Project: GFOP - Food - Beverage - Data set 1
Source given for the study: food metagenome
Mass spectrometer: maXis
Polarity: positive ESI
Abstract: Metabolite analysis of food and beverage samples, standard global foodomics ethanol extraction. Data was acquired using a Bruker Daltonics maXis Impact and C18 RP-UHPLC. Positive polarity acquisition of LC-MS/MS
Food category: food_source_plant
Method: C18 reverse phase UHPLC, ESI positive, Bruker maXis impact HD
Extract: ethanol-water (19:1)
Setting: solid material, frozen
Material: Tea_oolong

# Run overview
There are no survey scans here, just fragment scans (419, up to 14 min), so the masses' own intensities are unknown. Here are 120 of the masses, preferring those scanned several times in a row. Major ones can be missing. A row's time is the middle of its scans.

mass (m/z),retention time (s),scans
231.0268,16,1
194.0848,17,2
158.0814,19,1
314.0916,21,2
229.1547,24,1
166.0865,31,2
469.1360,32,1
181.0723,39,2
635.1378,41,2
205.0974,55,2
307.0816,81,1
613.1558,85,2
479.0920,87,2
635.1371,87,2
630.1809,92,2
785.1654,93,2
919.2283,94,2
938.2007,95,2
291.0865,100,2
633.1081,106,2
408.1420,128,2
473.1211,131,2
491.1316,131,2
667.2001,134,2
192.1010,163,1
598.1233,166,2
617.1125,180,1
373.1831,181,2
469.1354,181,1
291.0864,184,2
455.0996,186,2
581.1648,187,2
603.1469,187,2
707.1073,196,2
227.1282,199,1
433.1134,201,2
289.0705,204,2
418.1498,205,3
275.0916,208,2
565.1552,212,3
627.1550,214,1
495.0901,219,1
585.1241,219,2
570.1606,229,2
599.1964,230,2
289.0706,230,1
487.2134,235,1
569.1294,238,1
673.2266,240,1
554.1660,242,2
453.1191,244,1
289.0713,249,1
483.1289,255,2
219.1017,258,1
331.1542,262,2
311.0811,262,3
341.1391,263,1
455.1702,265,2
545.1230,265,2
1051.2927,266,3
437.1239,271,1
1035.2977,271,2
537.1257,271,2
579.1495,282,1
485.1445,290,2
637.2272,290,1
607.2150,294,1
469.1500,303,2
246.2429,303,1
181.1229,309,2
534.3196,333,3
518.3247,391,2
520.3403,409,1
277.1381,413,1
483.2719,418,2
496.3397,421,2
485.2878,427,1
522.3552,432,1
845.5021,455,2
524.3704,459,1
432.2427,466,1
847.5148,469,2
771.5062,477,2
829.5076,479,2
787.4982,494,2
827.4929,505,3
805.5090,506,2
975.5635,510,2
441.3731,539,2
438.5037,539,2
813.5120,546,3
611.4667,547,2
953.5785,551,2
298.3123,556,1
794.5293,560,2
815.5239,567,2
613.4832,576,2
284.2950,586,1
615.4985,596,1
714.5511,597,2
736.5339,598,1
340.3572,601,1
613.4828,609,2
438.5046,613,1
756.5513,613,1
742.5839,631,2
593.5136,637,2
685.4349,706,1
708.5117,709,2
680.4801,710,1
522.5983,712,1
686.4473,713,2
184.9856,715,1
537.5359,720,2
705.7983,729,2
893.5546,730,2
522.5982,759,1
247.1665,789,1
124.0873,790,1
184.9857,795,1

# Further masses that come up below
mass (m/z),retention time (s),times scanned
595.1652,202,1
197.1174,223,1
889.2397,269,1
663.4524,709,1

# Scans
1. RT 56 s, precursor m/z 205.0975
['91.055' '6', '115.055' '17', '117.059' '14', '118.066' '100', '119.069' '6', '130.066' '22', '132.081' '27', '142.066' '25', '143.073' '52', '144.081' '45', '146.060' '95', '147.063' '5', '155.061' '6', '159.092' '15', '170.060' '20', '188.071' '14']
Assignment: Fragment formulas: 146.060 C9H8NO+, 118.066 C8H8N+. Neutral formula C11H12N2O2 ([M+H]+); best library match Tryptophan, SMILES NC(Cc1c[nH]c2ccccc12)C(=O)O. Compound class: Indoles and derivatives.

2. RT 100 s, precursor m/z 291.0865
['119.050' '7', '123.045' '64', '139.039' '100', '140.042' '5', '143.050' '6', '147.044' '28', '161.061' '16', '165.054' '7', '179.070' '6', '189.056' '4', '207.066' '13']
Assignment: Fragment formulas: 207.066 C11H11O4+, 161.061 C10H9O2+, 147.044 C9H7O2+, 139.039 C7H7O3+, 123.045 C7H7O2+, 119.050 C8H7O+. epicatechin, C15H14O6, [M+H]+, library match (level 2). SMILES Oc1cc(O)c2c(c1)OC(c1ccc(O)c(O)c1)C(O)C2 Ambiguous: 3`,4,4`,5,7-Pentahydroxyflavan (Oc1cc(O)c2c(c1)OC(c1ccc(O)c(O)c1)CC2O) fits too. (Phenylpropanoids and polyketides / Flavonoids)

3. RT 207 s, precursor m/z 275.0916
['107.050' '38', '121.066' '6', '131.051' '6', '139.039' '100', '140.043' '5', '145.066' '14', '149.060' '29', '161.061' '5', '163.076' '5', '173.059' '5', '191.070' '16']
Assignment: Characteristic ions: 107.050 hydroxybenzyl. [M+H]+ of Afzelechin (C15H14O5); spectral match. Oc1ccc(C2Oc3cc(O)cc(O)c3CC2O)cc1 Regioisomers cannot be ruled out by MS2. Belongs to Phenylpropanoids and polyketides > Flavonoids.

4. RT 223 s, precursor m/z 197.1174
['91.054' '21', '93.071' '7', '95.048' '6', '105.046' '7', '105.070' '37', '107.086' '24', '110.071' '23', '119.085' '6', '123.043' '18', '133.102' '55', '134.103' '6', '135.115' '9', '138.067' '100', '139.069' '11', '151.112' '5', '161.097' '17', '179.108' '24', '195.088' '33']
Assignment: Mass differences fit H2O to 179.108, 2 H2O to 161.097, CH2O2 + H2O to 133.102. Fragment formulas: 133.102 C10H13+, 105.070 C8H9+. Likely Loliolide, CC1(C)CC(O)CC2(C)OC(=O)C=C12 (C11H16O3, [M+H]+).

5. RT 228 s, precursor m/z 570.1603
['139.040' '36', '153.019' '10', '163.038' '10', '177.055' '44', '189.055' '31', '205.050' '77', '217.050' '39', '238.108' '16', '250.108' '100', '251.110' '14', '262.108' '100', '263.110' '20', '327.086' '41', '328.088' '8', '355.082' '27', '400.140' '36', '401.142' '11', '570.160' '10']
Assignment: Assigned product ions: 262.108 C14H16NO4+, 250.108 C13H16NO4+, 205.050 C11H9O4+. [M+H]+, C28H27NO12, CCN1C(=O)CCC1c1c(O)cc(O)c2c1OC(c1cc(O)c(O)c(O)c1)C(OC(=O)c1cc(O)c(O)c(O)c1)C2, Purines V-VIII gallate [level 2]

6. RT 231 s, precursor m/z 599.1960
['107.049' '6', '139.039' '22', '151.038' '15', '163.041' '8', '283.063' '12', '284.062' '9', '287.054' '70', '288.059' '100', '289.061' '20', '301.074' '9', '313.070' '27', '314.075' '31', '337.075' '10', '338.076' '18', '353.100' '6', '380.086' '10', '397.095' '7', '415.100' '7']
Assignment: Likely Phloretin + C-Hex, C-Hex, O=C(CCc1ccc(O)cc1)c1c(O)c(C2OC(CO)C(O)C(O)C2O)c(O)c(C2OC(CO)C(O)C(O)C2O)c1O or a close isomer (C27H34O15, [M+H]+). Estimated probability 0.84. Class: Linear 1,3-diarylpropanoids. This scan alone may not settle the call.
Ranked candidates for C27H34O15 [M+H]+:
Phloretin + C-Hex, C-Hex, O=C(CCc1ccc(O)cc1)c1c(O)c(C2OC(CO)C(O)C(O)C2O)c(O)c(C2OC(CO)C(O)C(O)C2O)c1O: 47%
O=C(CCc1cc(C2OC(CO)C(O)C(O)C2O)c(O)c(C2OC(CO)C(O)C(O)C2O)c1)c1c(O)cc(O)cc1O: 3%
other: 50%

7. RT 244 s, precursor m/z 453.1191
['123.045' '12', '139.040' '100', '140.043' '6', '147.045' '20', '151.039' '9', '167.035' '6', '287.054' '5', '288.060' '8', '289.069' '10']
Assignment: Assigned ions: 167.035 C8H7O4+, 151.039 C8H7O3+, 147.045 C9H7O2+, 139.040 C7H7O3+, 123.045 C7H7O2+. [M+H]+ of C24H20O9; a weak lead is Epigallocatechin 3-O-p-coumarate, O=C(C=Cc1ccc(O)cc1)OC1Cc2c(O)cc(O)cc2OC1c1cc(O)c(O)c(O)c1 or something close to it. Estimated probability 0.52. Class: Flavonoids.
Ranked candidates for C24H20O9 [M+H]+:
Epigallocatechin 3-O-p-coumarate, O=C(C=Cc1ccc(O)cc1)OC1Cc2c(O)cc(O)cc2OC1c1cc(O)c(O)c(O)c1: 38%
other: 62%

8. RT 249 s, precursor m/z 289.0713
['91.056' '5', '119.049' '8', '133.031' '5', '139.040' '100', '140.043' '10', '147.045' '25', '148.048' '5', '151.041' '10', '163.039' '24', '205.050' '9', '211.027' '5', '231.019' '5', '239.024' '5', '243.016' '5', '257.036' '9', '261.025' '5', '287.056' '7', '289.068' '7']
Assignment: Likely Eriodictyol, O=C1CC(c2ccc(O)c(O)c2)Oc2cc(O)cc(O)c21 or a close isomer (C15H12O6, [M+H]+). Estimated probability 0.81. Class: Linear 1,3-diarylpropanoids. This scan alone may not settle the call.
Ranked candidates for C15H12O6 [M+H]+:
Eriodictyol, O=C1CC(c2ccc(O)c(O)c2)Oc2cc(O)cc(O)c21: 42%
2',3,4,4',6'-pentahydroxychalcone, O=C(C=Cc1ccc(O)c(O)c1)c1c(O)cc(O)cc1O: 20%
other: 38%

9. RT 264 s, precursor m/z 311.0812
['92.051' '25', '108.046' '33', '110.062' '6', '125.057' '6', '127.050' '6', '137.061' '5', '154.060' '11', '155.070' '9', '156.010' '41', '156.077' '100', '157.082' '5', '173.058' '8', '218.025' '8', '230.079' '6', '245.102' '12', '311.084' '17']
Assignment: Assigned product ions: 156.077 C6H10N3O2+, 155.070 C8H11O3+. Putatively Sulfadimethoxine (C12H14N4O4S, [M+H]+): COc1cc(NS(=O)(=O)c2ccc(N)cc2)nc(OC)n1 The isomer Sulfadoxine (COc1ncnc(NS(=O)(=O)c2ccc(N)cc2)c1OC) fits about as well. Class: Benzene and substituted derivatives.

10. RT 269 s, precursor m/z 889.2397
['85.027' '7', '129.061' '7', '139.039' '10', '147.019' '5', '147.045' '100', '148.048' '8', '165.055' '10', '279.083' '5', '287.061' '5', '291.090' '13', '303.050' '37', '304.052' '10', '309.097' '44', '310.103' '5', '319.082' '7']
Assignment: Diagnostic: 147.045 coumaroyl acylium. Formula C41H44O22, ion [M+H]+. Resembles camelliquercetiside C (CC1OC(OCC2OC(Oc3c(-c4ccc(O)c(O)c4)oc4cc(O)cc(O)c4c3=O)C(OC(=O)C=Cc3ccc(O)cc3)C(OC3OCC(O)C(O)C3O)C2O)C(O)C(O)C1O) but not peak for peak; possibly an isomer. Class: Flavonoids.

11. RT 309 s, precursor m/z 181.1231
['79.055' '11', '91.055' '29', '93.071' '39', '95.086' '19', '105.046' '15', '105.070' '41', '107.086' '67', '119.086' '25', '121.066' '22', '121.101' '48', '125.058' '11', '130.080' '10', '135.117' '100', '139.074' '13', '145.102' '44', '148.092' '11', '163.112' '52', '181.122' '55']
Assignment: Mass differences fit H2O to 163.112, 2 H2O to 145.102, CH2O2 to 135.117, C2H4O2 to 121.101. Fragment formulas: 163.112 C11H15O+, 135.117 C10H15+, 107.086 C8H11+. Likely Dihydroactinidiolide, CC1(C)CCCC2(C)OC(=O)C=C12 (C11H16O2, [M+H]+). Estimated probability 0.81. Class: Benzofurans.
Ranked candidates for C11H16O2 [M+H]+:
Dihydroactinidiolide, CC1(C)CCCC2(C)OC(=O)C=C12: 81%
other: 19%

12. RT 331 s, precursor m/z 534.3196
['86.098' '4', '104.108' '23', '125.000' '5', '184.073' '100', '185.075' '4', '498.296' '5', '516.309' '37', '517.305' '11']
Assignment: Mass differences fit H2O to 516.309. Peaks explained: 516.309 C26H47NO7P+, 184.073 C5H15NO4P+. Likely the lipid PC 18:2 (C26H48NO8P, [M+H]+). Estimated probability 0.86.

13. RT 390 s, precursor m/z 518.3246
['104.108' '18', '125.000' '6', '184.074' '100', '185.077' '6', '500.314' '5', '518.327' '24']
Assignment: Peaks explained: 184.074 C5H15NO4P+, 125.000 C2H6O4P+, 104.108 C5H14NO+. [M+H]+ of LPC 18:3, C26H48NO7P (rule-based lipid annotation).

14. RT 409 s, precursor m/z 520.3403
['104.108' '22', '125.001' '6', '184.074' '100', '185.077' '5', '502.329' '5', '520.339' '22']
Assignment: Peaks explained: 502.329 C26H49NO6P+, 184.074 C5H15NO4P+, 125.001 C2H6O4P+, 104.108 C5H14NO+. Fragments are those of a lysophosphatidylcholine. Mass fits LPC 18:2, C26H50NO7P, as [M+H]+. Double-bond position and branching are not determined.

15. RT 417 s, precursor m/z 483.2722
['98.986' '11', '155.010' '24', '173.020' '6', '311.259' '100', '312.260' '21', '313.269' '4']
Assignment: Tentatively the lipid LPG 16:1 (C22H43O9P, [M+H]+). Estimated probability 0.57.

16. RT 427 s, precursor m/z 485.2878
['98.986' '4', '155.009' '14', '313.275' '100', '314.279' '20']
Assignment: C22H45O9P, seen as [M+H]+: LPG 16:0. The spectrum gives chain length, not branching or attachment site. Belongs to lysophosphatidylglycerol.

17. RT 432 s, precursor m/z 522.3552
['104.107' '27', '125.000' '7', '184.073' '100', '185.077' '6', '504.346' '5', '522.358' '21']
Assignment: Assigned ions: 184.073 C5H15NO4P+, 125.000 C2H6O4P+, 104.107 C5H14NO+. Lipid: LPC 18:1 (C26H52NO7P, [M+H]+). The chain is known only by its carbons and double bonds.

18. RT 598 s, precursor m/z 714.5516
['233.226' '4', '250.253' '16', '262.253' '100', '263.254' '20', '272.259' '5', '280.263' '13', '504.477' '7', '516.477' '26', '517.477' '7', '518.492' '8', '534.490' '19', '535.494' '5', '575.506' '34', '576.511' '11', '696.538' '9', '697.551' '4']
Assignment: Mass differences fit C6H12O6 to 534.490. Tentatively the lipid HexCer 34:2;O3 (C40H75NO9, [M+H]+). Estimated probability 0.54.

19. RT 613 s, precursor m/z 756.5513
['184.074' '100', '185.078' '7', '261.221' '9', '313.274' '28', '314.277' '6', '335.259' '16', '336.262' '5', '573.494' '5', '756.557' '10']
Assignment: Assigned product ions: 335.259 C21H35O3+, 313.274 C19H37O3+, 184.074 C5H15NO4P+. phosphatidylcholine; PC 34:3; C42H78NO8P; [M+H]+. Sum composition; the individual chains are not resolved.

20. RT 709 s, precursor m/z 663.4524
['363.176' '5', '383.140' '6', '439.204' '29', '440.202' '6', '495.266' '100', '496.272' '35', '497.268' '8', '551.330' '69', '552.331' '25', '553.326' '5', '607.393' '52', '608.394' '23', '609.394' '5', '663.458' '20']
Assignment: Losses: C4H8 (butene) to 607.393. C42H63O4P, seen as [M+H]+. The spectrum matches Tris(2,4-di-tert-butylphenyl)phosphate, CC(C)(C)c1ccc(OP(=O)(Oc2ccc(C(C)(C)C)cc2C(C)(C)C)Oc2ccc(C(C)(C)C)cc2C(C)(C)C)c(C(C)(C)C)c1 (MSI level 2). No standard was run, so an isomer is possible. Class: Organic acids and derivatives / Organic phosphoric acids and derivatives.

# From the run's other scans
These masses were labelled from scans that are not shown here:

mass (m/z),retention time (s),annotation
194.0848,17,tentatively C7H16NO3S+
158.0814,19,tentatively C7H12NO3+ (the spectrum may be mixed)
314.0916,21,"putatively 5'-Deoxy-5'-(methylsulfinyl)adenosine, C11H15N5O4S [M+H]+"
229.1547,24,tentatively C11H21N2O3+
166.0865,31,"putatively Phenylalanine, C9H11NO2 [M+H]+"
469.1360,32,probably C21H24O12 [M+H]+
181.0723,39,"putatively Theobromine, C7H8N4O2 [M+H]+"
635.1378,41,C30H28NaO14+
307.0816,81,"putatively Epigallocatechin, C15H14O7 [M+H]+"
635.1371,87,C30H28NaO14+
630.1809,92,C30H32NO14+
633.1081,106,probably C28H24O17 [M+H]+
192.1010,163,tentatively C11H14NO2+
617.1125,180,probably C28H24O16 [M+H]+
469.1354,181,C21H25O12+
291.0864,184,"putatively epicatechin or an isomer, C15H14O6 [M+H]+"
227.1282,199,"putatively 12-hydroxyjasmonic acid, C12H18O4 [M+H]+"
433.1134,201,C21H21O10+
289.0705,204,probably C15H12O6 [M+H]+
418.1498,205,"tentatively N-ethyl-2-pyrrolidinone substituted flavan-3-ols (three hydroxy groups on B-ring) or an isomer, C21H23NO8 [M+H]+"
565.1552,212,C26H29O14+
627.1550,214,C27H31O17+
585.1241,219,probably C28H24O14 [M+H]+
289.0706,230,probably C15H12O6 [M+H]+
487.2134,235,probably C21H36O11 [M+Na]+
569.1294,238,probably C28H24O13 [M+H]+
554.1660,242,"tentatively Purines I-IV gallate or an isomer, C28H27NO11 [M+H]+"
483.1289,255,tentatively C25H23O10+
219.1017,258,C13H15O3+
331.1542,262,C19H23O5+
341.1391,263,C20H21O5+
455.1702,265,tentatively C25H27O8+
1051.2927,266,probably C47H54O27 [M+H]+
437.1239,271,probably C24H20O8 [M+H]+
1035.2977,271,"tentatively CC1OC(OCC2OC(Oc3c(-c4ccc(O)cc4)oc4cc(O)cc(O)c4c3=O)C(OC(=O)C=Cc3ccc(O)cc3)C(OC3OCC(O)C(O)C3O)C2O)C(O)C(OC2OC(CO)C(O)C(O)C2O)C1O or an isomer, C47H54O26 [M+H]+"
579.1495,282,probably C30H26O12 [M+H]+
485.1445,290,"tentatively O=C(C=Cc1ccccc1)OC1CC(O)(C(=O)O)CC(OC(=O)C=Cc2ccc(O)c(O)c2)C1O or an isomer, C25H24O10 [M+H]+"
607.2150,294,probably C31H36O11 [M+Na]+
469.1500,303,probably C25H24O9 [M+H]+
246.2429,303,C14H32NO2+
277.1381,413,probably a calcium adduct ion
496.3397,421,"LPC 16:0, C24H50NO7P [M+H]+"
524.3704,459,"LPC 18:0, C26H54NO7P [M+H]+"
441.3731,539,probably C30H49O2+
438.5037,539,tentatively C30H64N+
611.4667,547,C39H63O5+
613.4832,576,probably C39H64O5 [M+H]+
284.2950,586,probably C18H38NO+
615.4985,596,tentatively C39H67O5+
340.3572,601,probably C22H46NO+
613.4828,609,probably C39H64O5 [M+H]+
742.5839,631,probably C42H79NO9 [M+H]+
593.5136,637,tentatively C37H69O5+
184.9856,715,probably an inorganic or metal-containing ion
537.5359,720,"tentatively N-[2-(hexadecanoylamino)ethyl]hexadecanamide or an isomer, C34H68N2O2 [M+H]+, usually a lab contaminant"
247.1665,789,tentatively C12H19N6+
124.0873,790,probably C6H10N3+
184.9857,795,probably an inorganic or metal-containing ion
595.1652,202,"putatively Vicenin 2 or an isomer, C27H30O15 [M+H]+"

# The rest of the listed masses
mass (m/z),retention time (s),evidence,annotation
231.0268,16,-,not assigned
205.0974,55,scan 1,"putatively Tryptophan, C11H12N2O2 [M+H]+"
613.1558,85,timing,probably [2M+H]+ of the molecule that gives 307.0816 (putatively Epigallocatechin)
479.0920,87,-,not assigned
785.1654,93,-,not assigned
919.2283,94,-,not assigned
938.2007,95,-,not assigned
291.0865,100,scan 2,"putatively epicatechin or an isomer, C15H14O6 [M+H]+"
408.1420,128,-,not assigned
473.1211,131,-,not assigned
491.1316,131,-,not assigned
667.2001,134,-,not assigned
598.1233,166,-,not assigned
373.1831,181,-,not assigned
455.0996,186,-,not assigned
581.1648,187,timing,probably [2M+H]+ of the molecule that gives 291.0864 (putatively epicatechin or an isomer)
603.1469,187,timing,probably [2M+Na]+ of the molecule that gives 291.0864 (putatively epicatechin or an isomer)
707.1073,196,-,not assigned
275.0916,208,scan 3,"putatively Afzelechin, C15H14O5 [M+H]+"
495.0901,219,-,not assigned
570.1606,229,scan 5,"putatively Purines V-VIII gallate, C28H27NO12 [M+H]+"
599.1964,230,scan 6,"likely Phloretin + C-Hex, C-Hex or an isomer, C27H34O15 [M+H]+"
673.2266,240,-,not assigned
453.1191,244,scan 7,"tentatively Epigallocatechin 3-O-p-coumarate or an isomer, C24H20O9 [M+H]+"
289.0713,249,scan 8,"likely Eriodictyol or an isomer, C15H12O6 [M+H]+"
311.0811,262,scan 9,"putatively Sulfadimethoxine or an isomer, C12H14N4O4S [M+H]+, often an added standard"
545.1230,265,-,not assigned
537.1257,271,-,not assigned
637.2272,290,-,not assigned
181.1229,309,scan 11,"likely Dihydroactinidiolide, C11H16O2 [M+H]+"
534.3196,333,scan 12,"likely PC 18:2, C26H48NO8P [M+H]+"
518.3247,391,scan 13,"LPC 18:3, C26H48NO7P [M+H]+"
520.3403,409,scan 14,"LPC 18:2, C26H50NO7P [M+H]+"
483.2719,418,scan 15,"tentatively LPG 16:1, C22H43O9P [M+H]+"
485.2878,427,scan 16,"putatively LPG 16:0, C22H45O9P [M+H]+"
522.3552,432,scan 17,"LPC 18:1, C26H52NO7P [M+H]+"
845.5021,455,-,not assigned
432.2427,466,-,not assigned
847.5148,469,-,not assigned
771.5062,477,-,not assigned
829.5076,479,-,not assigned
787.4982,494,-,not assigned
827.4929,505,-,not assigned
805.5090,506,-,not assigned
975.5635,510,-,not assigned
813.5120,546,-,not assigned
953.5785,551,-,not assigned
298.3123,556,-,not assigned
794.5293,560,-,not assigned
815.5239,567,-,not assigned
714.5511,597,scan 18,"tentatively HexCer 34:2;O3, C40H75NO9 [M+H]+"
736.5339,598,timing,probably [M+Na]+ of the molecule that gives 714.5511 (tentatively HexCer 34:2;O3)
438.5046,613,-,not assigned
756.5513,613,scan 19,"PC 34:3, C42H78NO8P [M+H]+"
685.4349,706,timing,"probably [M+Na]+ of the molecule that gives 663.4524 (putatively Tris(2,4-di-tert-butylphenyl)phosphate), usually a lab contaminant"
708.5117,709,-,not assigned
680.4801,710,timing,"probably [M+NH4]+ of the molecule that gives 663.4524 (putatively Tris(2,4-di-tert-butylphenyl)phosphate), usually a lab contaminant"
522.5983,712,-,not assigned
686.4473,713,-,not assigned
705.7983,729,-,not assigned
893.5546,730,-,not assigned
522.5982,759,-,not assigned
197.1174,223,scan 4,"likely Loliolide, C11H16O3 [M+H]+"
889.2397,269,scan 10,"tentatively camelliquercetiside C or an isomer, C41H44O22 [M+H]+"
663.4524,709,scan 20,"putatively Tris(2,4-di-tert-butylphenyl)phosphate, C42H63O4P [M+H]+, usually a lab contaminant"

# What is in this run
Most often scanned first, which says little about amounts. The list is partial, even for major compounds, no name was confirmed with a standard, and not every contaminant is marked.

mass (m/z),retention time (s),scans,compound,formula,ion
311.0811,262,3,"putatively Sulfadimethoxine or an isomer, often an added standard",C12H14N4O4S,[M+H]+
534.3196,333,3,likely PC 18:2,C26H48NO8P,[M+H]+
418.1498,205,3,tentatively N-ethyl-2-pyrrolidinone substituted flavan-3-ols (three hydroxy groups on B-ring) or an isomer,C21H23NO8,[M+H]+
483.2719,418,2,tentatively LPG 16:1,C22H43O9P,[M+H]+
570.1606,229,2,putatively Purines V-VIII gallate,C28H27NO12,[M+H]+
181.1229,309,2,likely Dihydroactinidiolide,C11H16O2,[M+H]+
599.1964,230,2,"likely Phloretin + C-Hex, C-Hex or an isomer",C27H34O15,[M+H]+
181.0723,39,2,putatively Theobromine,C7H8N4O2,[M+H]+
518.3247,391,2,LPC 18:3,C26H48NO7P,[M+H]+
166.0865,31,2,putatively Phenylalanine,C9H11NO2,[M+H]+
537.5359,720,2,"tentatively N-[2-(hexadecanoylamino)ethyl]hexadecanamide or an isomer, usually a lab contaminant",C34H68N2O2,[M+H]+
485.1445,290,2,tentatively O=C(C=Cc1ccccc1)OC1CC(O)(C(=O)O)CC(OC(=O)C=Cc2ccc(O)c(O)c2)C1O or an isomer,C25H24O10,[M+H]+
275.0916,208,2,putatively Afzelechin,C15H14O5,[M+H]+
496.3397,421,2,LPC 16:0,C24H50NO7P,[M+H]+
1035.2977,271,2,tentatively CC1OC(OCC2OC(Oc3c(-c4ccc(O)cc4)oc4cc(O)cc(O)c4c3=O)C(OC(=O)C=Cc3ccc(O)cc3)C(OC3OCC(O)C(O)C3O)C2O)C(O)C(OC2OC(CO)C(O)C(O)C2O)C1O or an isomer,C47H54O26,[M+H]+
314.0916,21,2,putatively 5'-Deoxy-5'-(methylsulfinyl)adenosine,C11H15N5O4S,[M+H]+
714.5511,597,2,tentatively HexCer 34:2;O3,C40H75NO9,[M+H]+
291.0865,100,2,putatively epicatechin or an isomer,C15H14O6,[M+H]+
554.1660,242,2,tentatively Purines I-IV gallate or an isomer,C28H27NO11,[M+H]+
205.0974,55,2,putatively Tryptophan,C11H12N2O2,[M+H]+
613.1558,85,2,putatively Epigallocatechin,C15H14O7,probably [2M+H]+
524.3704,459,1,LPC 18:0,C26H54NO7P,[M+H]+
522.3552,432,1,LPC 18:1,C26H52NO7P,[M+H]+
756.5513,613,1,PC 34:3,C42H78NO8P,[M+H]+
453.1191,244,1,tentatively Epigallocatechin 3-O-p-coumarate or an isomer,C24H20O9,[M+H]+
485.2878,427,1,putatively LPG 16:0,C22H45O9P,[M+H]+
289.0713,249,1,likely Eriodictyol or an isomer,C15H12O6,[M+H]+
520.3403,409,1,LPC 18:2,C26H50NO7P,[M+H]+
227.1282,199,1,putatively 12-hydroxyjasmonic acid,C12H18O4,[M+H]+
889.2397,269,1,tentatively camelliquercetiside C or an isomer,C41H44O22,[M+H]+
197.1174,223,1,likely Loliolide,C11H16O3,[M+H]+
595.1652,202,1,putatively Vicenin 2 or an isomer,C27H30O15,[M+H]+
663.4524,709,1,"putatively Tris(2,4-di-tert-butylphenyl)phosphate, usually a lab contaminant",C42H63O4P,[M+H]+